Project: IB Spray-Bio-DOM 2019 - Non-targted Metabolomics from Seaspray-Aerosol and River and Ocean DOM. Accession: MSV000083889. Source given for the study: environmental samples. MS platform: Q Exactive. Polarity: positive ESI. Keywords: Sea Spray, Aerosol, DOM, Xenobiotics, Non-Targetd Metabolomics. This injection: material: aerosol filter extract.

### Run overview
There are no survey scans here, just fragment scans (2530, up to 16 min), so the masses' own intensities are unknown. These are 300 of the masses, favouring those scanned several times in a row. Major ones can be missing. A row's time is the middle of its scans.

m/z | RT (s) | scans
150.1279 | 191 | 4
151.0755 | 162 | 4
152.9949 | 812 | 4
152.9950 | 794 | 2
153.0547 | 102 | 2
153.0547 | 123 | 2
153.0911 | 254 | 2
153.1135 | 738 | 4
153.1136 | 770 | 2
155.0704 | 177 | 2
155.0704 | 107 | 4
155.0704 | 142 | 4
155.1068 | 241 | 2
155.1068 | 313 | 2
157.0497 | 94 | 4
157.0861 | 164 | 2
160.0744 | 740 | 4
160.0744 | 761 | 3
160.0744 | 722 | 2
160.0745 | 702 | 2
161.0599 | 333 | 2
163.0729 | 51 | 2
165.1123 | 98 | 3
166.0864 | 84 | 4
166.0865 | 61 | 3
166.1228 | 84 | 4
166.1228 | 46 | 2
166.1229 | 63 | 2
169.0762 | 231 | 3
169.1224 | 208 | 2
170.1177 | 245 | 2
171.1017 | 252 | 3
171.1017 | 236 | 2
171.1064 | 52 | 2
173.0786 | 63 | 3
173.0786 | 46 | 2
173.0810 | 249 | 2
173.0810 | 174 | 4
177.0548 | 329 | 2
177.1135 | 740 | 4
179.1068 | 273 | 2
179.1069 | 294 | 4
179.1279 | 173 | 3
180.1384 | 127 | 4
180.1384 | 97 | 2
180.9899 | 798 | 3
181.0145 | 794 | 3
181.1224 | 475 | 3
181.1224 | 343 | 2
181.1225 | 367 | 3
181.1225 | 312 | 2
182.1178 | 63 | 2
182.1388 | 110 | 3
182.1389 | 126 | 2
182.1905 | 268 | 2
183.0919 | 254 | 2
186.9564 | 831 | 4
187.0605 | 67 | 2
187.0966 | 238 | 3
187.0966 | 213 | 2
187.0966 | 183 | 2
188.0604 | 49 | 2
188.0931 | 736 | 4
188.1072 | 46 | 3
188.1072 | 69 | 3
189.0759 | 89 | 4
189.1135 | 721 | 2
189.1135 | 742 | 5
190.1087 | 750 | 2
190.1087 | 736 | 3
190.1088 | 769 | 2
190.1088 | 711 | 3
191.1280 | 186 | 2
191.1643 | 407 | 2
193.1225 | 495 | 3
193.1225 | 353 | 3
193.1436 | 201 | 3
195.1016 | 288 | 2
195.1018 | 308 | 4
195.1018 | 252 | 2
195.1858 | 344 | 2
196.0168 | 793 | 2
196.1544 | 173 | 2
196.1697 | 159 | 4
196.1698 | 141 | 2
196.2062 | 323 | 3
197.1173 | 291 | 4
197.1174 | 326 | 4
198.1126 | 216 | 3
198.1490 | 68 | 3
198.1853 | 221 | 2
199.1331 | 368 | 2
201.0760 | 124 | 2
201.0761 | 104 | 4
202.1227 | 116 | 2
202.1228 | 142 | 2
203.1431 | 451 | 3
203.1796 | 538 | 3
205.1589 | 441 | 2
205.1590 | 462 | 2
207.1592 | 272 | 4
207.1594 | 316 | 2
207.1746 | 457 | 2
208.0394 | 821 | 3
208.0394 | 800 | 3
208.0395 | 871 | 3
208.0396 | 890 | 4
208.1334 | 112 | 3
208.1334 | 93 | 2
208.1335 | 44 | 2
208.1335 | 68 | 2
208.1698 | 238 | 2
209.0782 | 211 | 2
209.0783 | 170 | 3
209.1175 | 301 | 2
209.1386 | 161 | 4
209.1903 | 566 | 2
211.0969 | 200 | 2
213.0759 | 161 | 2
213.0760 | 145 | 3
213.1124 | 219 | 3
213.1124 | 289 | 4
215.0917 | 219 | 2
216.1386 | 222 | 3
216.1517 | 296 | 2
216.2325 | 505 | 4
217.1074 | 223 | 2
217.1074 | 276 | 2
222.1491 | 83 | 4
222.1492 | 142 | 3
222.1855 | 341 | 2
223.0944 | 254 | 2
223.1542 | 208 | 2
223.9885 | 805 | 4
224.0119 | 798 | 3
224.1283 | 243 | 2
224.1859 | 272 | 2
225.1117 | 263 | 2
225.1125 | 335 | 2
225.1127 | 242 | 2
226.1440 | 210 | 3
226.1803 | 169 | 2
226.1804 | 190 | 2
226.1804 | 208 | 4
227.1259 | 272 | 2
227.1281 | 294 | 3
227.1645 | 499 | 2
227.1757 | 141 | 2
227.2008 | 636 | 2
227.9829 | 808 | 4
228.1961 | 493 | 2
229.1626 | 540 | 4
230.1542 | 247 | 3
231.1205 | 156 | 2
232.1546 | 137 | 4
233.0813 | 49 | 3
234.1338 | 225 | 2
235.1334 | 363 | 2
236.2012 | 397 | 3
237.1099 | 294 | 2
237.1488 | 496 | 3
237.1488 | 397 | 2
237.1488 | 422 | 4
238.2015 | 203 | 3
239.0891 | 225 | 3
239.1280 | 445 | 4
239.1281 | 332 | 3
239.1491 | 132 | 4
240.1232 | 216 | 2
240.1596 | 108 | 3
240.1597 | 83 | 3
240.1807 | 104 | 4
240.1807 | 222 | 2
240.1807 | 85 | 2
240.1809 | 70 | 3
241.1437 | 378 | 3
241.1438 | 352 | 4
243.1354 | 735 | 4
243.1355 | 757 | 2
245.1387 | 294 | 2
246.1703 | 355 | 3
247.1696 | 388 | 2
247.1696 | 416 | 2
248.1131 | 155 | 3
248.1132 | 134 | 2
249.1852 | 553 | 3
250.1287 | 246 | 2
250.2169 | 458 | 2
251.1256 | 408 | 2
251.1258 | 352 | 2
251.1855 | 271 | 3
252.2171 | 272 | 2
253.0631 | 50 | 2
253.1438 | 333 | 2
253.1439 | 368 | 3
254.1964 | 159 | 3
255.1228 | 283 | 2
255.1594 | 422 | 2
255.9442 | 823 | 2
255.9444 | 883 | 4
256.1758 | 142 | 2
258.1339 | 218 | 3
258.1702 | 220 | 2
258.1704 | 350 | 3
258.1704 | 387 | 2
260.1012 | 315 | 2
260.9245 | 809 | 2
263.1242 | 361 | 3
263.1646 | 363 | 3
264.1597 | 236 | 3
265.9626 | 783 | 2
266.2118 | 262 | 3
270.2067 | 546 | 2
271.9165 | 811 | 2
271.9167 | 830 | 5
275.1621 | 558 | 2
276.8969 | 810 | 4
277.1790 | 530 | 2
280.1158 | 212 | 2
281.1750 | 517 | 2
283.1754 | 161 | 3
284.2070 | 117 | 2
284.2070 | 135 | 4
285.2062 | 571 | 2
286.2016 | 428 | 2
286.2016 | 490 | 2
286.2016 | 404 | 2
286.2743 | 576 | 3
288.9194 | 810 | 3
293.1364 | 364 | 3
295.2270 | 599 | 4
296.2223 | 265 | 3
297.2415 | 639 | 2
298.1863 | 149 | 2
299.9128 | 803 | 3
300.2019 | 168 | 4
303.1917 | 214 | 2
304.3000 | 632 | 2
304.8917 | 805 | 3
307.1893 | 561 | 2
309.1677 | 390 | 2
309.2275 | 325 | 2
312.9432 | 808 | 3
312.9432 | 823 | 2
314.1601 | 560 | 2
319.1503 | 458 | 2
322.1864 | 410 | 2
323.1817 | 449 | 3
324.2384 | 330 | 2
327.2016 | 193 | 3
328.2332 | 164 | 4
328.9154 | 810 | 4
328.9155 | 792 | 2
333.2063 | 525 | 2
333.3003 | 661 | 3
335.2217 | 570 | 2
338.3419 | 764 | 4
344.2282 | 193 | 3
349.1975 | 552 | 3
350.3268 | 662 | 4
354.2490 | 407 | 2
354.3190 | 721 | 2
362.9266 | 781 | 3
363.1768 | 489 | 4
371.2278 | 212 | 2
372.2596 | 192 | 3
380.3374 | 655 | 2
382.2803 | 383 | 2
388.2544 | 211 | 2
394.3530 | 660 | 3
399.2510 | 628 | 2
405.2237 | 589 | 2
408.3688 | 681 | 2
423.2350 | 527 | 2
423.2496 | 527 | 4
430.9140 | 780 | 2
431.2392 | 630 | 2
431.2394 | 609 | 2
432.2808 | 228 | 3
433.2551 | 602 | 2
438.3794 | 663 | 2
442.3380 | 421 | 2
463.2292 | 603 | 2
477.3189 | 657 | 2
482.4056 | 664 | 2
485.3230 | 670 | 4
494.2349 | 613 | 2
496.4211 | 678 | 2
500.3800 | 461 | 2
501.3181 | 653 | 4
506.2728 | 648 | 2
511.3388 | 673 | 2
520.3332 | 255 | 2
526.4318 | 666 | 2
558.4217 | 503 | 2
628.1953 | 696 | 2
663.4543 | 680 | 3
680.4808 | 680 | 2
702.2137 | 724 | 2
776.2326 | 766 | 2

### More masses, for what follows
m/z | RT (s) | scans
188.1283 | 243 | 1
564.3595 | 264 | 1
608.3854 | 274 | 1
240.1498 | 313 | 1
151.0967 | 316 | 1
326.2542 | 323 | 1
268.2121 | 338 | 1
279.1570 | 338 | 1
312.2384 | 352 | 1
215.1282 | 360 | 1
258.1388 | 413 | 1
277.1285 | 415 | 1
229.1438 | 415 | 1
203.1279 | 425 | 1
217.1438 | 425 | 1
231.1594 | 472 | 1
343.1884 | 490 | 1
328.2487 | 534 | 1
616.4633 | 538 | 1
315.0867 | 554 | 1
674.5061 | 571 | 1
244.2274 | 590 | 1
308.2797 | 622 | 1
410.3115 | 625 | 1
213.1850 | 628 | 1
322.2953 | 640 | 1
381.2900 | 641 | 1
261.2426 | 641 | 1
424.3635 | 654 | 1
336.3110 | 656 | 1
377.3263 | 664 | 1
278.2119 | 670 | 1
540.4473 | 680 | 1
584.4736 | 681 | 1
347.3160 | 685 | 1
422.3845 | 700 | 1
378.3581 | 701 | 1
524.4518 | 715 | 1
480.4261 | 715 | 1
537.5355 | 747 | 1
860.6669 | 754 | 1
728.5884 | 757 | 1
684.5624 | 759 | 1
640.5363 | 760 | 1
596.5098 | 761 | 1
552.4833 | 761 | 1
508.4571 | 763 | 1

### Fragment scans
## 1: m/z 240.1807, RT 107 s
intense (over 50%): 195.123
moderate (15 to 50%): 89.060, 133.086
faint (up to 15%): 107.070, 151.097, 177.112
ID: Likely 3,6,9,12-Tetraoxatetradecan-1-ol, CCOCCOCCOCCOCCO (C10H22O5, [M+NH4]+). (p = 0.72).
Peaks: 195.123: C8H19O5+ (C2H7N lost); 177.112: C8H17O4+; 151.097: C6H15O4+ (*OCCOCCOCCO); 107.070: C4H11O3+ (*OCCOCCO); 89.060: C4H9O2+
Possible structures for C10H22O5 [M+NH4]+ (probability): 3,6,9,12-Tetraoxatetradecan-1-ol, CCOCCOCCOCCOCCO (0.72); none of these (0.28)

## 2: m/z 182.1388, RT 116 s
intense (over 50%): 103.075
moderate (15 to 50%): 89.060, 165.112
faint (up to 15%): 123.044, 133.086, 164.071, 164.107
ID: Likely Triethylene glycol monomethyl ether, COCCOCCOCCO (C7H16O4, [M+NH4]+). (p = 0.79).
Peaks: 165.112: C7H17O4+ (NH3 lost); 103.075: C5H11O2+ (*CCOCCOC); 89.060: C4H9O2+
Possible structures for C7H16O4 [M+NH4]+ (probability): Triethylene glycol monomethyl ether, COCCOCCOCCO (0.79); none of these (0.21)

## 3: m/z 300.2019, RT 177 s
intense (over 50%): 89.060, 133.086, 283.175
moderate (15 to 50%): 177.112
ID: Likely Hexaethylene glycol, OCCOCCOCCOCCOCCOCCO (C12H26O7, [M+NH4]+). (p = 0.77). Class: Organooxygen compounds.
Peaks: 283.175: C12H27O7+ (NH3 lost); 89.060: C4H9O2+ (*CCOCCO)
Possible structures for C12H26O7 [M+NH4]+ (probability): Hexaethylene glycol, OCCOCCOCCOCCOCCOCCO (0.77); none of these (0.23)

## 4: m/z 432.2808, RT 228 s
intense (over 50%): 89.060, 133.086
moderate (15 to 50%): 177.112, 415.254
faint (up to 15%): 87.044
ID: Likely Nonaethylene glycol, OCCOCCOCCOCCOCCOCCOCCOCCOCCO (C18H38O10, [M+NH4]+). (p = 0.72).
Peaks: 415.254: C18H39O10+ (NH3 lost); 177.112: C8H17O4+ (*CCOCCOCCOCCO); 89.060: C4H9O2+ (*CCOCCO); 87.044: C4H7O2+
Possible structures for C18H38O10 [M+NH4]+ (probability): Nonaethylene glycol, OCCOCCOCCOCCOCCOCCOCCOCCOCCO (0.72); none of these (0.28)

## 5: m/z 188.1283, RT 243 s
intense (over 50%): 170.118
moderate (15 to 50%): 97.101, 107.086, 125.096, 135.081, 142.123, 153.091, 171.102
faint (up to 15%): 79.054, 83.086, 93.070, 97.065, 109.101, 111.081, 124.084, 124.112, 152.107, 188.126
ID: [M+H]+ of C9H17NO3; best candidate, uncertain: 9-amino-9-oxononanoic acid, NC(=O)CCCCCCCC(=O)O. (p = 0.53).
Peaks: 188.126: C9H18NO3+ precursor; 171.102: C9H15O3+ (NH3 lost); 170.118: C9H16NO2+ (H2O lost); 153.091: C9H13O2+ (H2O + NH3 lost); 152.107: C9H14NO+ (2 H2O lost); 142.123: C8H16NO+ (CH2O2 lost); 135.081: C9H11O+ (2 H2O + NH3 lost); 125.096: C8H13O+ (CH5NO2 lost); 124.112: C8H14N+ (CH2O2 + H2O lost); 111.081: C7H11O+ (C2H7NO2 lost); 109.101: C8H13+ (CH5NO3 lost); 107.086: C8H11+; 97.101: C7H13+ (C2H5NO3 lost); 97.065: C6H9O+ (C3H9NO2 lost); 93.070: C7H9+; 83.086: C6H11+; 79.054: C6H7+
Possible structures for C9H17NO3 [M+H]+ (probability): 9-amino-9-oxononanoic acid, NC(=O)CCCCCCCC(=O)O (0.53); 8-amino-7-oxononanoic acid, CC(N)C(=O)CCCCCC(=O)O (0.07); 8-amino-2-methyl-8-oxooctanoic acid, CC(CCCCCC(N)=O)C(=O)O (0.05); none of these (0.35)

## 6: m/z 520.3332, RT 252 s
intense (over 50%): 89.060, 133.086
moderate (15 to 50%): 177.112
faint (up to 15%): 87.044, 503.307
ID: [M+NH4]+, C22H46O12, OCCOCCOCCOCCOCCOCCOCCOCCOCCOCCOCCO, undecaethylene glycol [level 2].
Peaks: 503.307: C22H47O12+ (NH3 lost); 177.112: C8H17O4+ (*CCOCCOCCOCCO); 89.060: C4H9O2+ (*CCOCCO); 87.044: C4H7O2+

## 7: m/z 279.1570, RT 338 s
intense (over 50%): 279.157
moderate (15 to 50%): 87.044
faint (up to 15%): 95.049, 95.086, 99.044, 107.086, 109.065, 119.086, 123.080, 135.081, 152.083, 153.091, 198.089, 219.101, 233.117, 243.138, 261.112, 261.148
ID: Tentatively the lipid FA 14:2;O2 (C14H24O4, [M+Na]+). This ion alone may not settle the call. (p = 0.61).
Peaks: 279.157: C14H24NaO4+ precursor; 153.091: C9H13O2+; 135.081: C9H11O+; 119.086: C9H11+; 109.065: C7H9O+; 107.086: C8H11+; 99.044: C5H7O2+; 95.086: C7H11+; 95.049: C6H7O+; 87.044: C4H7O2+

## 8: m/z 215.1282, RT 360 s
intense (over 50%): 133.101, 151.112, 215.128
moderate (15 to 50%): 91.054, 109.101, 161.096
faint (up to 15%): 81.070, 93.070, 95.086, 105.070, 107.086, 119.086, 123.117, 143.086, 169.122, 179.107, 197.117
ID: Tentatively the lipid FA 11:2;O2 (C11H18O4, [M+H]+). (p = 0.61).
Peaks: 215.128: C11H19O4+ precursor; 197.117: C11H17O3+ (H2O lost); 179.107: C11H15O2+ (2 H2O lost); 169.122: C10H17O2+ (CH2O2 lost); 161.096: C11H13O+ (3 H2O lost); 151.112: C10H15O+ (CH2O2 + H2O lost); 143.086: C11H11+; 123.117: C9H15+ (C2H4O4 lost); 119.086: C9H11+; 109.101: C8H13+; 107.086: C8H11+; 105.070: C8H9+; 95.086: C7H11+; 93.070: C7H9+; 91.054: C7H7+; 81.070: C6H9+

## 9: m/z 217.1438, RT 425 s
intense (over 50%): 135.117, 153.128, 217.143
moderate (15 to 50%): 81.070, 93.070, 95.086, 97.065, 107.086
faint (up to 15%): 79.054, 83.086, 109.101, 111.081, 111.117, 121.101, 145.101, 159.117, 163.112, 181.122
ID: Likely Undecanedioic acid, O=C(O)CCCCCCCCCC(=O)O (C11H20O4, [M+H]+). (p = 0.76).
Peaks: 217.143: C11H21O4+ precursor; 181.122: C11H17O2+ (2 H2O lost); 163.112: C11H15O+ (3 H2O lost); 153.128: C10H17O+ (CH2O2 + H2O lost); 145.101: C11H13+; 135.117: C10H15+; 111.117: C8H15+; 111.081: C7H11O+; 109.101: C8H13+; 107.086: C8H11+; 97.065: C6H9O+; 95.086: C7H11+; 93.070: C7H9+; 83.086: C6H11+; 81.070: C6H9+; 79.054: C6H7+
Possible structures for C11H20O4 [M+H]+ (probability): Undecanedioic acid, O=C(O)CCCCCCCCCC(=O)O (0.76); none of these (0.24)

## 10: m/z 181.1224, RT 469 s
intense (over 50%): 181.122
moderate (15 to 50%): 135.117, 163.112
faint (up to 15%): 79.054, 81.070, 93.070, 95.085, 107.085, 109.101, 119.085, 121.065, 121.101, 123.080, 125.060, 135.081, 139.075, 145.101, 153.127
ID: Putatively Dihydroactinidiolide (C11H16O2, [M+H]+): CC1(C)CCCC2(C)OC(=O)C=C12.
Peaks: 181.122: C11H17O2+ precursor; 163.112: C11H15O+ (H2O lost); 153.127: C10H17O+ (CO lost); 145.101: C11H13+ (2 H2O lost); 139.075: C8H11O2+ (C3H6 lost); 135.117: C10H15+ (CH2O2 lost); 125.060: C7H9O2+ (C4H8 lost); 121.065: C8H9O+ (C3H8O lost); 119.085: C9H11+ (C2H6O2 lost); 109.101: C8H13+ (C3H4O2 lost); 107.085: C8H11+ (C3H6O2 lost); 95.085: C7H11+ (C4H6O2 lost); 93.070: C7H9+ (C4H8O2 lost); 81.070: C6H9+; 79.054: C6H7+

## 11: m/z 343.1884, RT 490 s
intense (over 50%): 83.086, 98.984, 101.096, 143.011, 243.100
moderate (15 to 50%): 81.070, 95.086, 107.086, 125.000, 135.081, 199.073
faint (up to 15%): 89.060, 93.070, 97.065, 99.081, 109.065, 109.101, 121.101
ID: [M+H]+ of C14H31O7P; best candidate, uncertain: bis(2-butoxyethyl) 2-hydroxyethyl phosphate, CCCCOCCOP(=O)(OCCO)OCCOCCCC. (p = 0.59).
Peaks: 243.100: C8H20O6P+; 199.073: C6H16O5P+; 143.011: C2H8O5P+; 135.081: C9H11O+; 125.000: C2H6O4P+; 109.101: C8H13+; 109.065: C7H9O+; 107.086: C8H11+; 101.096: C6H13O+; 99.081: C6H11O+; 98.984: H4O4P+; 97.065: C6H9O+; 95.086: C7H11+; 93.070: C7H9+; 89.060: C4H9O2+; 83.086: C6H11+; 81.070: C6H9+
Possible structures for C14H31O7P [M+H]+ (probability): bis(2-butoxyethyl) 2-hydroxyethyl phosphate, CCCCOCCOP(=O)(OCCO)OCCOCCCC (0.59); CCCCOCCOCCOP(=O)(O)OCCOCCCC (in silico) (0.05); none of these (0.36)

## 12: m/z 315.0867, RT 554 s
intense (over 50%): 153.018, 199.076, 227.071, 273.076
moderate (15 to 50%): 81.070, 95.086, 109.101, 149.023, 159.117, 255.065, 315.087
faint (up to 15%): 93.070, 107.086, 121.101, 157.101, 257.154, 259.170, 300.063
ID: [M+H]+ of C17H14O6: CC(=O)OC1C(=O)c2c(O)cc(O)cc2OC1c1ccccc1. (p = 0.93).
Peaks: 315.087: C17H15O6+ precursor; 300.063: C16H12O6+•; 273.076: C15H13O5+ (C2H2O lost); 255.065: C15H11O4+ (*C1C(=O)c2c(O)cc(O)cc2OC1c1ccccc1); 227.071: C14H11O3+ (C3H4O3 lost); 199.076: C13H11O2+; 153.018: C7H5O4+; 149.023: C8H5O3+; 93.070: C7H9+; 81.070: C6H9+
Possible structures for C17H14O6 [M+H]+ (probability): CC(=O)OC1C(=O)c2c(O)cc(O)cc2OC1c1ccccc1 (0.93); none of these (0.07)

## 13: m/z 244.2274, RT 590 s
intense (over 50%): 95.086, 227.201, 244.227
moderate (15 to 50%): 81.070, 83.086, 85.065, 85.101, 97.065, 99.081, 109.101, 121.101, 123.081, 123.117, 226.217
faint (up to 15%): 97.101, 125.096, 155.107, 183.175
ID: [M+H]+ of C14H29NO2; a weak lead is N-lauroylethanolamine, CCCCCCCCCCCC(=O)NCCO or something close to it. (p = 0.67).
Peaks: 244.227: C14H30NO2+ precursor; 227.201: C14H27O2+ (NH3 lost); 226.217: C14H28NO+ (H2O lost); 183.175: C12H23O+ (C2H7NO lost); 125.096: C8H13O+; 123.117: C9H15+; 109.101: C8H13+; 99.081: C6H11O+; 97.101: C7H13+; 97.065: C6H9O+; 95.086: C7H11+; 85.101: C6H13+; 85.065: C5H9O+; 83.086: C6H11+; 81.070: C6H9+

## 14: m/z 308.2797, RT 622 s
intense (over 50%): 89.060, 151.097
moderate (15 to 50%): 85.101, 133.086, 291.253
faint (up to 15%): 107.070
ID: [M+NH4]+ of C16H34O4; a weak lead is 2-[2-(2-decoxyethoxy)ethoxy]ethanol, CCCCCCCCCCOCCOCCOCCO or something close to it. (p = 0.56). Class: Organooxygen compounds.
Peaks: 291.253: C16H35O4+ (NH3 lost); 151.097: C6H15O4+; 107.070: C4H11O3+; 85.101: C6H13+

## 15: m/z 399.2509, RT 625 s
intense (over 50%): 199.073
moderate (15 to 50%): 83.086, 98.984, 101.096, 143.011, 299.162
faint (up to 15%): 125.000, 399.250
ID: [M+H]+, C18H39O7P, CCCCOCCOP(=O)(OCCOCCCC)OCCOCCCC, Tri(butoxyethyl)phosphate [level 2].
Peaks: 399.250: C18H40O7P+ precursor; 299.162: C12H28O6P+ (*OP(=O)(OCCOCCCC)OCCOCCCC); 199.073: C6H16O5P+; 143.011: C2H8O5P+; 125.000: C2H6O4P+; 101.096: C6H13O+ (*CCOCCCC); 98.984: H4O4P+; 83.086: C6H11+

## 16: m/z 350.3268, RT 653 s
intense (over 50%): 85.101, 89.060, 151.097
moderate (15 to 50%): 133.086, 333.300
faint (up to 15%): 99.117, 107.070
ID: [M+NH4]+ of C19H40O4; a weak lead is 2-[2-(2-tridecoxyethoxy)ethoxy]ethanol, CCCCCCCCCCCCCOCCOCCOCCO or something close to it. (p = 0.57).
Peaks: 333.300: C19H41O4+ (NH3 lost); 151.097: C6H15O4+; 107.070: C4H11O3+; 99.117: C7H15+; 85.101: C6H13+

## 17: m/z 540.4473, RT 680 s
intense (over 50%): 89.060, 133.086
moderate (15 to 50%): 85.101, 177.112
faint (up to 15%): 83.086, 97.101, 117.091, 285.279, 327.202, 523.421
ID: [M+NH4]+ of C28H58O8; a weak lead is CCCCCCCCCCCCCCOCCOCCOCCOCCOCCOCCOCCO or something close to it. (p = 0.52). Class: Organooxygen compounds.
Peaks: 523.421: C28H59O8+ (NH3 lost); 327.202: C14H31O8+; 285.279: C18H37O2+; 117.091: C6H13O2+; 97.101: C7H13+; 85.101: C6H13+; 83.086: C6H11+
Possible structures for C28H58O8 [M+NH4]+ (probability): CCCCCCCCCCCCCCOCCOCCOCCOCCOCCOCCOCCO (0.50); none of these (0.50)

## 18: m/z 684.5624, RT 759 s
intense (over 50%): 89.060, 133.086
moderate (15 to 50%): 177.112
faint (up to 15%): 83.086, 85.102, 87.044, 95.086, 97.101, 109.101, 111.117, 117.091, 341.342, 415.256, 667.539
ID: [M+NH4]+ of C36H74O10; probably CCCCCCCCCCCCCCCCCCOCCOCCOCCOCCOCCOCCOCCOCCOCCO or a near isomer. (p = 0.72).
Peaks: 341.342: C22H45O2+; 117.091: C6H13O2+; 111.117: C8H15+; 109.101: C8H13+; 97.101: C7H13+; 95.086: C7H11+; 87.044: C4H7O2+; 85.102: C6H13+; 83.086: C6H11+

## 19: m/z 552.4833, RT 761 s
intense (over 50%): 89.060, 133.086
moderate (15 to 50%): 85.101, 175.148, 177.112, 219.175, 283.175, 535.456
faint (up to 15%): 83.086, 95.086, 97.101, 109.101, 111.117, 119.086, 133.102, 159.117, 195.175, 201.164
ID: [M+NH4]+ of C30H62O7; a weak lead is CCCCCCCCCCCCCCCCCCOCCOCCOCCOCCOCCOCCO or something close to it. (p = 0.52).
Peaks: 283.175: C12H27O7+; 219.175: C15H23O+; 201.164: C15H21+; 195.175: C13H23O+; 175.148: C13H19+; 159.117: C12H15+; 119.086: C9H11+; 111.117: C8H15+; 109.101: C8H13+; 97.101: C7H13+; 95.086: C7H11+; 85.101: C6H13+; 83.086: C6H11+

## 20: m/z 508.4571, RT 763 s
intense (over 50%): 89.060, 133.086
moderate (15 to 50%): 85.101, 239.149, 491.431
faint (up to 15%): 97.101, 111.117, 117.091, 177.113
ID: [M+NH4]+ of C28H58O6; a weak lead is 2-[2-[2-[2-(2-octadecoxyethoxy)ethoxy]ethoxy]ethoxy]ethanol, CCCCCCCCCCCCCCCCCCOCCOCCOCCOCCOCCO or something close to it. (p = 0.59).
Peaks: 491.431: C28H59O6+ (NH3 lost); 239.149: C10H23O6+; 117.091: C6H13O2+; 111.117: C8H15+; 97.101: C7H13+; 85.101: C6H13+

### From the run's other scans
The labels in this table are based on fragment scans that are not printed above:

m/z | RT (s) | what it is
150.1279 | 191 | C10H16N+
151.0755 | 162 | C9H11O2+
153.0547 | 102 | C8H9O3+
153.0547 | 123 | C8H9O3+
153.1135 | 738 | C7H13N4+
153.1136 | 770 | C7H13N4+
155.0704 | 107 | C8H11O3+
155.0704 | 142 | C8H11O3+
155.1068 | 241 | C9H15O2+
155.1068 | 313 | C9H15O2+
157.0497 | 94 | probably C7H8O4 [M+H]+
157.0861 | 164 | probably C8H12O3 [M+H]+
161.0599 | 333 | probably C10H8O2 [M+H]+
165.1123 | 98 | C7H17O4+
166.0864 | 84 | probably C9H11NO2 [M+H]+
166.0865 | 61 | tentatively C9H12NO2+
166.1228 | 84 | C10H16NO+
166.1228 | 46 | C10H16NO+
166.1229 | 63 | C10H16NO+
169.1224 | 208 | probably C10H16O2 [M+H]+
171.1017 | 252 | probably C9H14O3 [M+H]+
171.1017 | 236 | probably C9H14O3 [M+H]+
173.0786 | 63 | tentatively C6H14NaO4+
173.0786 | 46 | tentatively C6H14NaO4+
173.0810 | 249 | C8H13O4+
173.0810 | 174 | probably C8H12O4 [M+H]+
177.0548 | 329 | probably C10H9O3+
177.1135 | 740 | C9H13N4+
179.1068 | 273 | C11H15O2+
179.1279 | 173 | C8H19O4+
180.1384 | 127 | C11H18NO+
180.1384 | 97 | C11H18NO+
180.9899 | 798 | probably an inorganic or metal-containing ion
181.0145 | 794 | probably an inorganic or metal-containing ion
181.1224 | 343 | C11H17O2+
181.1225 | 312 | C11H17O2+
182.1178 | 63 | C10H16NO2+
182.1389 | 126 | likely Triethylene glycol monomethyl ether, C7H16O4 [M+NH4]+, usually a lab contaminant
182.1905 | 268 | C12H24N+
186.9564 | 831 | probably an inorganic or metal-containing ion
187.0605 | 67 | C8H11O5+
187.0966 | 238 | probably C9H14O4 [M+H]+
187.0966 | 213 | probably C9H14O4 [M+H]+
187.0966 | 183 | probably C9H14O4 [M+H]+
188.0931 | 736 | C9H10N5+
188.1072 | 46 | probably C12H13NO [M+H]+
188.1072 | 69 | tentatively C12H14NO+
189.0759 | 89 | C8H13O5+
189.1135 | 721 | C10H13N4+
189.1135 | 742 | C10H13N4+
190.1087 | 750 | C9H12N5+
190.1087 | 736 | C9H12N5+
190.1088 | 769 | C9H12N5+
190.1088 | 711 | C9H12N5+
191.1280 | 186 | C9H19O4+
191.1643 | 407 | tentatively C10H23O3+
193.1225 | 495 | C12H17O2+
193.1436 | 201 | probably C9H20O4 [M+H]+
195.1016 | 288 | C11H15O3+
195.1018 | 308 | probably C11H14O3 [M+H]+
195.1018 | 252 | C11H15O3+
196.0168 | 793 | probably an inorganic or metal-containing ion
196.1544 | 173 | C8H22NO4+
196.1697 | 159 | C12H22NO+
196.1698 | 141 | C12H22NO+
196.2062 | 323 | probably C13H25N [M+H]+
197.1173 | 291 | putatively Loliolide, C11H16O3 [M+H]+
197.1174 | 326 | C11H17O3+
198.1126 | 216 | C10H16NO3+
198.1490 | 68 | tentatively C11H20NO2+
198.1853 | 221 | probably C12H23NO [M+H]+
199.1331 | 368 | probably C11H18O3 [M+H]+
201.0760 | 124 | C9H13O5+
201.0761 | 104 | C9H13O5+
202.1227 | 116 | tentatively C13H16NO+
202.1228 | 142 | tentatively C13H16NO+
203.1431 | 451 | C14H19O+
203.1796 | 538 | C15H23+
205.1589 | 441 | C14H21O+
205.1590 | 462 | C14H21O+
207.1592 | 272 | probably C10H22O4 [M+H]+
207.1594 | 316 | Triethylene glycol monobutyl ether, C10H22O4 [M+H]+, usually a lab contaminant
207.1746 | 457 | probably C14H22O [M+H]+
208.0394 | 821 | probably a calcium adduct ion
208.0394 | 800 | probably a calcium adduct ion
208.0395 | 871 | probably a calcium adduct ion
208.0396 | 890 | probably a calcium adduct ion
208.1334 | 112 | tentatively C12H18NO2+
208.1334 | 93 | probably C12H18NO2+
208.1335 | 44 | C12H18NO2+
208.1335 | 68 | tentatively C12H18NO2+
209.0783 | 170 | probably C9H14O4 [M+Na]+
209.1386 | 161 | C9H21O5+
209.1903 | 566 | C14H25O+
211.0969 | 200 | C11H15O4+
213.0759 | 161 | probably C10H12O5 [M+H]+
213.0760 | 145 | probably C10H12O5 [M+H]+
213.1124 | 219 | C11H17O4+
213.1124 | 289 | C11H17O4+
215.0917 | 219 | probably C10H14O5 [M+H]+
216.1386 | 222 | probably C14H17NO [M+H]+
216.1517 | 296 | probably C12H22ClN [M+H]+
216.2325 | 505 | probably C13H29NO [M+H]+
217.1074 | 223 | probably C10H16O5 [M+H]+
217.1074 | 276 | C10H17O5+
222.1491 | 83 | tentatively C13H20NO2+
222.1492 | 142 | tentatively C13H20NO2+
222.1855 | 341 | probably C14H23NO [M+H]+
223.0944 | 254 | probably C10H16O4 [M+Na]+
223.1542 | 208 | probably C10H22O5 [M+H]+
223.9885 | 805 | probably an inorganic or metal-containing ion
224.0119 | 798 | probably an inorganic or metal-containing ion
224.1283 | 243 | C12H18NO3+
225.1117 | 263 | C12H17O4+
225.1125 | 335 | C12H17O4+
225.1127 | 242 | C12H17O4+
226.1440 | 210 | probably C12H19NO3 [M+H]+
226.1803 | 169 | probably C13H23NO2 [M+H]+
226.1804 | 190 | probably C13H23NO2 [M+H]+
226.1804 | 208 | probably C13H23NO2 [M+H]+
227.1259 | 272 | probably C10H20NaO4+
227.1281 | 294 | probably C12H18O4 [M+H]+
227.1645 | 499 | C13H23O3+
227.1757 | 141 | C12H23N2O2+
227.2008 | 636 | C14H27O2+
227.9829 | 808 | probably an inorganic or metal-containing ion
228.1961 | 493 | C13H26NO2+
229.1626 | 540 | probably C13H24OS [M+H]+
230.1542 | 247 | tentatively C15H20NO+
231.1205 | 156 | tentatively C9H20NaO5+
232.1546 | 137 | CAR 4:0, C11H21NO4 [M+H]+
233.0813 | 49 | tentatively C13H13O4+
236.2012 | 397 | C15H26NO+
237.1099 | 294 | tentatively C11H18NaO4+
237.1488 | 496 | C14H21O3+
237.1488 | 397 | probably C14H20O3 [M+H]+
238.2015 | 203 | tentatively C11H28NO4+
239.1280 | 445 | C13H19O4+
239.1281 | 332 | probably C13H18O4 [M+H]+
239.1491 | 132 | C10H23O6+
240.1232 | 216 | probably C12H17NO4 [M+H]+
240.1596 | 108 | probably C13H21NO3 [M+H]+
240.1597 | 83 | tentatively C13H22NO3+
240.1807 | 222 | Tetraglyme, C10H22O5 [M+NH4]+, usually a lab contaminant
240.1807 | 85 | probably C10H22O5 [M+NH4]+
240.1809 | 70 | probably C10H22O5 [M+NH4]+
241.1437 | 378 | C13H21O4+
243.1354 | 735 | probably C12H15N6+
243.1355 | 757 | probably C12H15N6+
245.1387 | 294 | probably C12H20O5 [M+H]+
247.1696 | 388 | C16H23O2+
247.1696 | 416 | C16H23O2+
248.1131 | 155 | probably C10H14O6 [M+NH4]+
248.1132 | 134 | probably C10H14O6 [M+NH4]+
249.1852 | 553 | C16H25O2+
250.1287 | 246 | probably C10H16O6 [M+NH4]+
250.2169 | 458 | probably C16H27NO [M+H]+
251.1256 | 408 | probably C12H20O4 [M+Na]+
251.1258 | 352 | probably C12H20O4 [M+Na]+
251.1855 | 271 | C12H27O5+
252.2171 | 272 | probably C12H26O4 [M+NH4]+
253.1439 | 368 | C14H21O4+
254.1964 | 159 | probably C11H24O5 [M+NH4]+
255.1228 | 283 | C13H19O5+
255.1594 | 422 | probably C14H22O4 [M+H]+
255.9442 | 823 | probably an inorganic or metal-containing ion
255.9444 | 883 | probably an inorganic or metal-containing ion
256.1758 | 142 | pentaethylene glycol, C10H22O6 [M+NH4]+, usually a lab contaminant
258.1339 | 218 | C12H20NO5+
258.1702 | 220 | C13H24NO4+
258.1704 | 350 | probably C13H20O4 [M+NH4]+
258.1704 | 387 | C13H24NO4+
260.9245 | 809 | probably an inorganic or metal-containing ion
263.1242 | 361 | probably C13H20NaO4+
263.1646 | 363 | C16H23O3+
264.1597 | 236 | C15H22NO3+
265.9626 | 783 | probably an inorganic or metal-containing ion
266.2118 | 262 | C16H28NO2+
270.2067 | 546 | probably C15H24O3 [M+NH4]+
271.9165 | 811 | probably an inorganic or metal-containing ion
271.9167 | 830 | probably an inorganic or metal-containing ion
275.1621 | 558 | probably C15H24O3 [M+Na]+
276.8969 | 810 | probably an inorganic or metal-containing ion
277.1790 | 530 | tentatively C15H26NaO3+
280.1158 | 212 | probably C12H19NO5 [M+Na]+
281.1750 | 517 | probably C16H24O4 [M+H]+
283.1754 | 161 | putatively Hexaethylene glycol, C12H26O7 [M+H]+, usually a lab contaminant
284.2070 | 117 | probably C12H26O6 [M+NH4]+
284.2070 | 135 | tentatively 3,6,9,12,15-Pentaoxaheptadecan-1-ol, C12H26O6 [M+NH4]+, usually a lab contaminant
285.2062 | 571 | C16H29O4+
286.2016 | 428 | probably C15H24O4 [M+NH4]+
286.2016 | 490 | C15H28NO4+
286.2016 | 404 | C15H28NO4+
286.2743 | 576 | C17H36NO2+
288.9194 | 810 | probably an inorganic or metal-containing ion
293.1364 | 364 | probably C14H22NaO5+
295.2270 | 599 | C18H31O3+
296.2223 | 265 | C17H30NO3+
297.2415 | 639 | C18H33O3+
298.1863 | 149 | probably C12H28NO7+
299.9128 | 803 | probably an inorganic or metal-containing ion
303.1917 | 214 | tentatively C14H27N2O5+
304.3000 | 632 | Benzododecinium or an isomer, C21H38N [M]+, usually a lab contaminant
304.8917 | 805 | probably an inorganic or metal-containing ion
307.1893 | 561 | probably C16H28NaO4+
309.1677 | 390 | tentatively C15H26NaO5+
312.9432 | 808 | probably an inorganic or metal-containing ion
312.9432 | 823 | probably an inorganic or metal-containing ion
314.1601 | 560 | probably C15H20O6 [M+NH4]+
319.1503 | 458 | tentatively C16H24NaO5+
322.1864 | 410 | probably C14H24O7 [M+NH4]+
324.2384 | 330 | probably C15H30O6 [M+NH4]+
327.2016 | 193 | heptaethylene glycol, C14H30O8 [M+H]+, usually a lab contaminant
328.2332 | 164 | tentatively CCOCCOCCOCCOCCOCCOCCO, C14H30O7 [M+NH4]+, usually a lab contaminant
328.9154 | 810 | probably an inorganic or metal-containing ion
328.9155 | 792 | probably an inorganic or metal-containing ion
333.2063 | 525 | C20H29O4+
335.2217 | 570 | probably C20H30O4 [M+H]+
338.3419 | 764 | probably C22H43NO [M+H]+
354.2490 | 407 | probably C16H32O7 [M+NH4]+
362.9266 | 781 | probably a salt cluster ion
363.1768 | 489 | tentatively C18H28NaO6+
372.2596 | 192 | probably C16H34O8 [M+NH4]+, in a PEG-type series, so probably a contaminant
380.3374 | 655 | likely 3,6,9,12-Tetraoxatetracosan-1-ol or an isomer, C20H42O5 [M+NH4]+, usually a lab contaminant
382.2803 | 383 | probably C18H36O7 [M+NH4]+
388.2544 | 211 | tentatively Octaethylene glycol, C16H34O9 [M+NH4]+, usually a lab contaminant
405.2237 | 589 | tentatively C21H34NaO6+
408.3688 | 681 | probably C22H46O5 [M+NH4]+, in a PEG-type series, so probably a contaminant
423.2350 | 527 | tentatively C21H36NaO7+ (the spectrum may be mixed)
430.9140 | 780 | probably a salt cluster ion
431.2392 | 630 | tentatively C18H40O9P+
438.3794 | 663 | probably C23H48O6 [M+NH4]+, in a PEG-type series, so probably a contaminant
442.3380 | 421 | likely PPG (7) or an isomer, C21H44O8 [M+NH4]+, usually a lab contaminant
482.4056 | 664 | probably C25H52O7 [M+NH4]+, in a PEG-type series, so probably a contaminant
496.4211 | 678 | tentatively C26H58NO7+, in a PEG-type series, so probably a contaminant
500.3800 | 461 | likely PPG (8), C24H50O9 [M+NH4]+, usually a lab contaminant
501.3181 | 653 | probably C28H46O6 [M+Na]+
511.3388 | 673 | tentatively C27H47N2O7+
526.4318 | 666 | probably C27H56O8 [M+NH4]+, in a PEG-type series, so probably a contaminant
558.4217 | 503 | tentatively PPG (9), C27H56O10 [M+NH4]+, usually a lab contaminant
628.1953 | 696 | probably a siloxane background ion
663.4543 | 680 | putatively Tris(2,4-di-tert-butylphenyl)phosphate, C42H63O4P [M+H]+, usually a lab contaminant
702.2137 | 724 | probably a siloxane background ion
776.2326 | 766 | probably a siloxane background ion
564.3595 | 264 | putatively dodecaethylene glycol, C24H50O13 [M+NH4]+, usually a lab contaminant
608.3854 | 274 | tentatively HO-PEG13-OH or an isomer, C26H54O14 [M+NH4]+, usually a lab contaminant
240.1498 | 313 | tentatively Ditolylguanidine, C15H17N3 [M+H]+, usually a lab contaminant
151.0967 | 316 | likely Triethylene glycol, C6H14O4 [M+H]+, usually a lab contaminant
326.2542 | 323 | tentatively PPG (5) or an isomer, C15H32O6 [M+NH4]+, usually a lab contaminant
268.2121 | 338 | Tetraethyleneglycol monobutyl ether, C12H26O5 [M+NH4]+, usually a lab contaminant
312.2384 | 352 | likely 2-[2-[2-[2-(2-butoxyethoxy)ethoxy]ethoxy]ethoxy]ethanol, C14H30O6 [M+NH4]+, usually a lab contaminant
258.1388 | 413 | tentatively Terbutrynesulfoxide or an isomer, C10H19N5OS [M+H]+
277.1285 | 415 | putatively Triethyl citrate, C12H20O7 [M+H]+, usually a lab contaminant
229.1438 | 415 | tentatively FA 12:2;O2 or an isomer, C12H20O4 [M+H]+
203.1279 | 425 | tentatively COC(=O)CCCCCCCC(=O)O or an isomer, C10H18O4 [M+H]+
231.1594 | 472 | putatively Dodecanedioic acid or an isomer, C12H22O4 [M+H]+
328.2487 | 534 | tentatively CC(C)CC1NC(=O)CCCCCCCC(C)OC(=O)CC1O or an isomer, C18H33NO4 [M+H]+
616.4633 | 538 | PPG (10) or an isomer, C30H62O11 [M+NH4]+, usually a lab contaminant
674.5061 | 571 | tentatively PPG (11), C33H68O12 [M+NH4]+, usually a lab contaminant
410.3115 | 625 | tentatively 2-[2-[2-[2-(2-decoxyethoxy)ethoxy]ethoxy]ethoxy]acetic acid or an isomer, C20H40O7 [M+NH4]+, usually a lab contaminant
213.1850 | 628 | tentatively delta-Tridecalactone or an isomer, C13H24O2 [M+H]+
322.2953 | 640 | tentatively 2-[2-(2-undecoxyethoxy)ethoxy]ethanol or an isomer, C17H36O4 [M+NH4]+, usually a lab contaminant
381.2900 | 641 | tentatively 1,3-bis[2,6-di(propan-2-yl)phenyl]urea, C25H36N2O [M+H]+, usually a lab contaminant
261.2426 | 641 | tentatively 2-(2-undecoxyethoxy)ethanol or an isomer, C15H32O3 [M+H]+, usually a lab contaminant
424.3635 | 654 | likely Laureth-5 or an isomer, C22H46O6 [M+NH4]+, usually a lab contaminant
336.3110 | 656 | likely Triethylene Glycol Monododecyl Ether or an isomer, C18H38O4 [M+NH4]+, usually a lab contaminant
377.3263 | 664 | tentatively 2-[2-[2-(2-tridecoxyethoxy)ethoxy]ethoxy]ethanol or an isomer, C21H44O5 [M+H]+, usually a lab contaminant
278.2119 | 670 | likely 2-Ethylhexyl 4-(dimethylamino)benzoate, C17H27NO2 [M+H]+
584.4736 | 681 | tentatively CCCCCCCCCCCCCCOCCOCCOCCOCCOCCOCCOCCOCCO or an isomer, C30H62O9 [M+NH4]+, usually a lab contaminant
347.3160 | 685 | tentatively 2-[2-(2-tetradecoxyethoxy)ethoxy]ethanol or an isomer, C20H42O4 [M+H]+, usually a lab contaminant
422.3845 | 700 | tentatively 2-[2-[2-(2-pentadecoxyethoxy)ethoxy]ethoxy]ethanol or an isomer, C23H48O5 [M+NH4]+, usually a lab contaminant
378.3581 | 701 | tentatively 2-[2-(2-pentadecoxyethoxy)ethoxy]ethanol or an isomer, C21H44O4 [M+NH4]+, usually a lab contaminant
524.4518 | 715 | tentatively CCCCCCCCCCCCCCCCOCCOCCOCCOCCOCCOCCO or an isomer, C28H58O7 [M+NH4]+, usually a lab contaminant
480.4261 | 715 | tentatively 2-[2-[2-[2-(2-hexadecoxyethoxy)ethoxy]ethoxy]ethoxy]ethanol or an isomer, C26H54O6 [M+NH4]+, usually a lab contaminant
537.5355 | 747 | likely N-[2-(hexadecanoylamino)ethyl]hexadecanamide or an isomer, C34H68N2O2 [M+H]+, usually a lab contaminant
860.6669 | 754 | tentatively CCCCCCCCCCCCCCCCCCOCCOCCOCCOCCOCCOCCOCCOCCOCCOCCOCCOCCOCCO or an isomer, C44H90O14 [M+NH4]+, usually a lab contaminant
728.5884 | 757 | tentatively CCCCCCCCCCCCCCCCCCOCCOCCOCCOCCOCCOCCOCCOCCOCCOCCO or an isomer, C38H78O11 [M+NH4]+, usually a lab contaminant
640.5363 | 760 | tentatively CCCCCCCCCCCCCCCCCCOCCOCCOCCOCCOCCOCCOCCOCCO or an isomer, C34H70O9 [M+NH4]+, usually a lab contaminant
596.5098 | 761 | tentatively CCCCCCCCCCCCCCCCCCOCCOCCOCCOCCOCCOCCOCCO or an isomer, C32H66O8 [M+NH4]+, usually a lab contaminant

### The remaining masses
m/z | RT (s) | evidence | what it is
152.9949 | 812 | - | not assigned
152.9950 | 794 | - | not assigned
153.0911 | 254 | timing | probably [M+H-H2O]+ of the molecule that gives 171.1017 (C9H14O3)
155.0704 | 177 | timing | probably [M+H-H2O]+ of the molecule that gives 173.0810 (C8H12O4)
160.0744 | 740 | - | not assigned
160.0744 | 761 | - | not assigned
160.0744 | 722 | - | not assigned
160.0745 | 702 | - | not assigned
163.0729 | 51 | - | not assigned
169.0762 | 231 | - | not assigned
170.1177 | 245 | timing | probably [M+H-H2O]+ of the molecule that gives 188.1283 (tentatively 9-amino-9-oxononanoic acid)
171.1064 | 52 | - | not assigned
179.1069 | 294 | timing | probably [M+H-H2O]+ of the molecule that gives 197.1173 (putatively Loliolide)
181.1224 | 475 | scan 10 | putatively Dihydroactinidiolide, C11H16O2 [M+H]+
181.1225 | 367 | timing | probably [M+H-H2O]+ of the molecule that gives 199.1331 (C11H18O3)
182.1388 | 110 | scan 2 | likely Triethylene glycol monomethyl ether, C7H16O4 [M+NH4]+, usually a lab contaminant
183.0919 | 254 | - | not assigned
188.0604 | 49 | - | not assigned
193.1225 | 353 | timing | probably [M+H-2H2O]+ of the molecule that gives 251.1258 (C12H20O4)
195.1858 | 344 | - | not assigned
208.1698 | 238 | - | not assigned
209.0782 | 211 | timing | probably [M+Na]+ of the molecule that gives 187.0966 (C9H14O4)
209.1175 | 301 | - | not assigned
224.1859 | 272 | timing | probably [M+NH4]+ of the molecule that gives 207.1592 (C10H22O4)
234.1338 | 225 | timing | probably [M+NH4]+ of the molecule that gives 217.1074 (C10H16O5)
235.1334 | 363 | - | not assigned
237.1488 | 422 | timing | probably [M+H-H2O]+ of the molecule that gives 255.1594 (C14H22O4)
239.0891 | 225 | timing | probably [M+Na]+ of the molecule that gives 217.1074 (C10H16O5)
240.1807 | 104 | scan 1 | likely 3,6,9,12-Tetraoxatetradecan-1-ol, C10H22O5 [M+NH4]+, usually a lab contaminant
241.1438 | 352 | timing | probably [M+H]+ of the molecule that gives 258.1704 (C13H20O4)
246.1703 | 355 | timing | probably [M+NH4]+ of the molecule that gives 251.1258 (C12H20O4)
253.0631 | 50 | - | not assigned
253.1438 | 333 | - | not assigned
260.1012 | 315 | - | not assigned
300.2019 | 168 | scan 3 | likely Hexaethylene glycol, C12H26O7 [M+NH4]+, usually a lab contaminant
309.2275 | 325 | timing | probably [M+H]+ of the molecule that gives 326.2542 (tentatively PPG (5) or an isomer), usually a lab contaminant
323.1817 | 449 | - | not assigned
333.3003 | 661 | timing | probably [M+H]+ of the molecule that gives 350.3268 (tentatively 2-[2-(2-tridecoxyethoxy)ethoxy]ethanol or an isomer), usually a lab contaminant
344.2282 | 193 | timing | probably [M+NH4]+ of the molecule that gives 327.2016 (heptaethylene glycol), usually a lab contaminant
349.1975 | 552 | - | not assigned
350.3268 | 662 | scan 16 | tentatively 2-[2-(2-tridecoxyethoxy)ethoxy]ethanol or an isomer, C19H40O4 [M+NH4]+, usually a lab contaminant
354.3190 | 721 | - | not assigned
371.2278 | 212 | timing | probably [M+H]+ of the molecule that gives 388.2544 (tentatively Octaethylene glycol), usually a lab contaminant
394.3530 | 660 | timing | probably [M+NH4]+ of the molecule that gives 377.3263 (C21H44O5), usually a lab contaminant
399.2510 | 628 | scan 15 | putatively Tri(butoxyethyl)phosphate, C18H39O7P [M+H]+, usually a lab contaminant
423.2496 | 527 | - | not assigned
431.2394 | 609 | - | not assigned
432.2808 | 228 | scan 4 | likely Nonaethylene glycol, C18H38O10 [M+NH4]+, usually a lab contaminant
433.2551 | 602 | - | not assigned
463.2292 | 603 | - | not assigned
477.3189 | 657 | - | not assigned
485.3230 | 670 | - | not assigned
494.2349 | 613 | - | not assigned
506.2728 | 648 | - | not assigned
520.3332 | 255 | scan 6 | putatively undecaethylene glycol, C22H46O12 [M+NH4]+, usually a lab contaminant
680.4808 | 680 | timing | probably [M+NH4]+ of the molecule that gives 663.4543 (putatively Tris(2,4-di-tert-butylphenyl)phosphate), usually a lab contaminant
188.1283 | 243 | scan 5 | tentatively 9-amino-9-oxononanoic acid, C9H17NO3 [M+H]+
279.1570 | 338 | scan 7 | tentatively FA 14:2;O2, C14H24O4 [M+Na]+
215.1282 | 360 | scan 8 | tentatively FA 11:2;O2, C11H18O4 [M+H]+
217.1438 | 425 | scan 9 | likely Undecanedioic acid, C11H20O4 [M+H]+
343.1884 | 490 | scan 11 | tentatively bis(2-butoxyethyl) 2-hydroxyethyl phosphate, C14H31O7P [M+H]+, usually a lab contaminant
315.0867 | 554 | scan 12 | CC(=O)OC1C(=O)c2c(O)cc(O)cc2OC1c1ccccc1, C17H14O6 [M+H]+
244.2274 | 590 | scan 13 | tentatively N-lauroylethanolamine or an isomer, C14H29NO2 [M+H]+
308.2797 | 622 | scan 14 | tentatively 2-[2-(2-decoxyethoxy)ethoxy]ethanol or an isomer, C16H34O4 [M+NH4]+, usually a lab contaminant
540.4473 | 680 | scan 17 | tentatively CCCCCCCCCCCCCCOCCOCCOCCOCCOCCOCCOCCO or an isomer, C28H58O8 [M+NH4]+, usually a lab contaminant
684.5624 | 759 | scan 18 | likely CCCCCCCCCCCCCCCCCCOCCOCCOCCOCCOCCOCCOCCOCCOCCO or an isomer, C36H74O10 [M+NH4]+, usually a lab contaminant
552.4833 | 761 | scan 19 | tentatively CCCCCCCCCCCCCCCCCCOCCOCCOCCOCCOCCOCCO or an isomer, C30H62O7 [M+NH4]+, usually a lab contaminant
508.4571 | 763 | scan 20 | tentatively 2-[2-[2-[2-(2-octadecoxyethoxy)ethoxy]ethoxy]ethoxy]ethanol or an isomer, C28H58O6 [M+NH4]+, usually a lab contaminant

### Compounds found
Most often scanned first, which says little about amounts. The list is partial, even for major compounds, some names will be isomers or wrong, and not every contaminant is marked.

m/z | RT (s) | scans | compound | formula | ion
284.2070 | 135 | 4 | tentatively 3,6,9,12,15-Pentaoxaheptadecan-1-ol, usually a lab contaminant | C12H26O6 | [M+NH4]+
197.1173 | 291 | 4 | putatively Loliolide | C11H16O3 | [M+H]+
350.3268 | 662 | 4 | tentatively 2-[2-(2-tridecoxyethoxy)ethoxy]ethanol or an isomer, usually a lab contaminant | C19H40O4 | [M+NH4]+
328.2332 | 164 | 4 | tentatively CCOCCOCCOCCOCCOCCOCCO, usually a lab contaminant | C14H30O7 | [M+NH4]+
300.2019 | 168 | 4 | likely Hexaethylene glycol, usually a lab contaminant | C12H26O7 | [M+NH4]+
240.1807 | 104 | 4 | likely 3,6,9,12-Tetraoxatetradecan-1-ol, usually a lab contaminant | C10H22O5 | [M+NH4]+
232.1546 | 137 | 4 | CAR 4:0 | C11H21NO4 | [M+H]+
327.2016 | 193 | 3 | heptaethylene glycol, usually a lab contaminant | C14H30O8 | [M+H]+
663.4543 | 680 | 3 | putatively Tris(2,4-di-tert-butylphenyl)phosphate, usually a lab contaminant | C42H63O4P | [M+H]+
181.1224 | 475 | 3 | putatively Dihydroactinidiolide | C11H16O2 | [M+H]+
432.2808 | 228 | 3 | likely Nonaethylene glycol, usually a lab contaminant | C18H38O10 | [M+NH4]+
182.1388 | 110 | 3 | likely Triethylene glycol monomethyl ether, usually a lab contaminant | C7H16O4 | [M+NH4]+
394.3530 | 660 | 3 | tentatively 2-[2-[2-(2-tridecoxyethoxy)ethoxy]ethoxy]ethanol or an isomer, usually a lab contaminant | C21H44O5 | probably [M+NH4]+
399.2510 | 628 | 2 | putatively Tri(butoxyethyl)phosphate, usually a lab contaminant | C18H39O7P | [M+H]+
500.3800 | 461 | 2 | likely PPG (8), usually a lab contaminant | C24H50O9 | [M+NH4]+
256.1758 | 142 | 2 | pentaethylene glycol, usually a lab contaminant | C10H22O6 | [M+NH4]+
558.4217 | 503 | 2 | tentatively PPG (9), usually a lab contaminant | C27H56O10 | [M+NH4]+
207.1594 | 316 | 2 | Triethylene glycol monobutyl ether, usually a lab contaminant | C10H22O4 | [M+H]+
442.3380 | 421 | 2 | likely PPG (7) or an isomer, usually a lab contaminant | C21H44O8 | [M+NH4]+
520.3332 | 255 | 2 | putatively undecaethylene glycol, usually a lab contaminant | C22H46O12 | [M+NH4]+
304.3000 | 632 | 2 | Benzododecinium or an isomer, usually a lab contaminant | C21H38N | [M]+
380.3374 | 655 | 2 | likely 3,6,9,12-Tetraoxatetracosan-1-ol or an isomer, usually a lab contaminant | C20H42O5 | [M+NH4]+
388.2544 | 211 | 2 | tentatively Octaethylene glycol, usually a lab contaminant | C16H34O9 | [M+NH4]+
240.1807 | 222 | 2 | Tetraglyme, usually a lab contaminant | C10H22O5 | [M+NH4]+
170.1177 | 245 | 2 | tentatively 9-amino-9-oxononanoic acid | C9H17NO3 | probably [M+H-H2O]+
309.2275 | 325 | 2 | tentatively PPG (5) or an isomer, usually a lab contaminant | C15H32O6 | probably [M+H]+
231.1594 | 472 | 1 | putatively Dodecanedioic acid or an isomer | C12H22O4 | [M+H]+
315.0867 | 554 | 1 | CC(=O)OC1C(=O)c2c(O)cc(O)cc2OC1c1ccccc1 | C17H14O6 | [M+H]+
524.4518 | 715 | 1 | tentatively CCCCCCCCCCCCCCCCOCCOCCOCCOCCOCCOCCO or an isomer, usually a lab contaminant | C28H58O7 | [M+NH4]+
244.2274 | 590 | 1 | tentatively N-lauroylethanolamine or an isomer | C14H29NO2 | [M+H]+
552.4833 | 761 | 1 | tentatively CCCCCCCCCCCCCCCCCCOCCOCCOCCOCCOCCOCCO or an isomer, usually a lab contaminant | C30H62O7 | [M+NH4]+
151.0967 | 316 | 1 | likely Triethylene glycol, usually a lab contaminant | C6H14O4 | [M+H]+
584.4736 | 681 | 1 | tentatively CCCCCCCCCCCCCCOCCOCCOCCOCCOCCOCCOCCOCCO or an isomer, usually a lab contaminant | C30H62O9 | [M+NH4]+
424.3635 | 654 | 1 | likely Laureth-5 or an isomer, usually a lab contaminant | C22H46O6 | [M+NH4]+
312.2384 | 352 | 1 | likely 2-[2-[2-[2-(2-butoxyethoxy)ethoxy]ethoxy]ethoxy]ethanol, usually a lab contaminant | C14H30O6 | [M+NH4]+
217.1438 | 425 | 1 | likely Undecanedioic acid | C11H20O4 | [M+H]+
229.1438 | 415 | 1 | tentatively FA 12:2;O2 or an isomer | C12H20O4 | [M+H]+
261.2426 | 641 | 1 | tentatively 2-(2-undecoxyethoxy)ethanol or an isomer, usually a lab contaminant | C15H32O3 | [M+H]+
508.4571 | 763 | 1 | tentatively 2-[2-[2-[2-(2-octadecoxyethoxy)ethoxy]ethoxy]ethoxy]ethanol or an isomer, usually a lab contaminant | C28H58O6 | [M+NH4]+
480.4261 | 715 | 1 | tentatively 2-[2-[2-[2-(2-hexadecoxyethoxy)ethoxy]ethoxy]ethoxy]ethanol or an isomer, usually a lab contaminant | C26H54O6 | [M+NH4]+
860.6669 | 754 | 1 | tentatively CCCCCCCCCCCCCCCCCCOCCOCCOCCOCCOCCOCCOCCOCCOCCOCCOCCOCCOCCO or an isomer, usually a lab contaminant | C44H90O14 | [M+NH4]+
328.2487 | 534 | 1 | tentatively CC(C)CC1NC(=O)CCCCCCCC(C)OC(=O)CC1O or an isomer | C18H33NO4 | [M+H]+
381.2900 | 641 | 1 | tentatively 1,3-bis[2,6-di(propan-2-yl)phenyl]urea, usually a lab contaminant | C25H36N2O | [M+H]+
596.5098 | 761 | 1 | tentatively CCCCCCCCCCCCCCCCCCOCCOCCOCCOCCOCCOCCOCCO or an isomer, usually a lab contaminant | C32H66O8 | [M+NH4]+
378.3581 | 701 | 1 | tentatively 2-[2-(2-pentadecoxyethoxy)ethoxy]ethanol or an isomer, usually a lab contaminant | C21H44O4 | [M+NH4]+
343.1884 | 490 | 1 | tentatively bis(2-butoxyethyl) 2-hydroxyethyl phosphate, usually a lab contaminant | C14H31O7P | [M+H]+
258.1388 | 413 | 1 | tentatively Terbutrynesulfoxide or an isomer | C10H19N5OS | [M+H]+
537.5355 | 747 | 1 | likely N-[2-(hexadecanoylamino)ethyl]hexadecanamide or an isomer, usually a lab contaminant | C34H68N2O2 | [M+H]+
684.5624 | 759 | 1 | likely CCCCCCCCCCCCCCCCCCOCCOCCOCCOCCOCCOCCOCCOCCOCCO or an isomer, usually a lab contaminant | C36H74O10 | [M+NH4]+
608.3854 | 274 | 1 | tentatively HO-PEG13-OH or an isomer, usually a lab contaminant | C26H54O14 | [M+NH4]+
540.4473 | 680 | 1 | tentatively CCCCCCCCCCCCCCOCCOCCOCCOCCOCCOCCOCCO or an isomer, usually a lab contaminant | C28H58O8 | [M+NH4]+
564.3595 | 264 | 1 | putatively dodecaethylene glycol, usually a lab contaminant | C24H50O13 | [M+NH4]+
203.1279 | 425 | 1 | tentatively COC(=O)CCCCCCCC(=O)O or an isomer | C10H18O4 | [M+H]+
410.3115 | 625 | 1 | tentatively 2-[2-[2-[2-(2-decoxyethoxy)ethoxy]ethoxy]ethoxy]acetic acid or an isomer, usually a lab contaminant | C20H40O7 | [M+NH4]+
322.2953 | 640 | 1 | tentatively 2-[2-(2-undecoxyethoxy)ethoxy]ethanol or an isomer, usually a lab contaminant | C17H36O4 | [M+NH4]+
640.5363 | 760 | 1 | tentatively CCCCCCCCCCCCCCCCCCOCCOCCOCCOCCOCCOCCOCCOCCO or an isomer, usually a lab contaminant | C34H70O9 | [M+NH4]+
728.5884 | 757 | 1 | tentatively CCCCCCCCCCCCCCCCCCOCCOCCOCCOCCOCCOCCOCCOCCOCCOCCO or an isomer, usually a lab contaminant | C38H78O11 | [M+NH4]+
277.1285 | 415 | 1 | putatively Triethyl citrate, usually a lab contaminant | C12H20O7 | [M+H]+
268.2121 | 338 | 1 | Tetraethyleneglycol monobutyl ether, usually a lab contaminant | C12H26O5 | [M+NH4]+
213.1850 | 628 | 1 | tentatively delta-Tridecalactone or an isomer | C13H24O2 | [M+H]+
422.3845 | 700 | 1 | tentatively 2-[2-[2-(2-pentadecoxyethoxy)ethoxy]ethoxy]ethanol or an isomer, usually a lab contaminant | C23H48O5 | [M+NH4]+
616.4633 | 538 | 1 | PPG (10) or an isomer, usually a lab contaminant | C30H62O11 | [M+NH4]+
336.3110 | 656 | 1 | likely Triethylene Glycol Monododecyl Ether or an isomer, usually a lab contaminant | C18H38O4 | [M+NH4]+
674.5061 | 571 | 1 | tentatively PPG (11), usually a lab contaminant | C33H68O12 | [M+NH4]+
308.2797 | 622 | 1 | tentatively 2-[2-(2-decoxyethoxy)ethoxy]ethanol or an isomer, usually a lab contaminant | C16H34O4 | [M+NH4]+
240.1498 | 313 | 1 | tentatively Ditolylguanidine, usually a lab contaminant | C15H17N3 | [M+H]+
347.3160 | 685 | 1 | tentatively 2-[2-(2-tetradecoxyethoxy)ethoxy]ethanol or an isomer, usually a lab contaminant | C20H42O4 | [M+H]+
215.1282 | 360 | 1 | tentatively FA 11:2;O2 | C11H18O4 | [M+H]+
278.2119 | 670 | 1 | likely 2-Ethylhexyl 4-(dimethylamino)benzoate | C17H27NO2 | [M+H]+
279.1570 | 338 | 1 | tentatively FA 14:2;O2 | C14H24O4 | [M+Na]+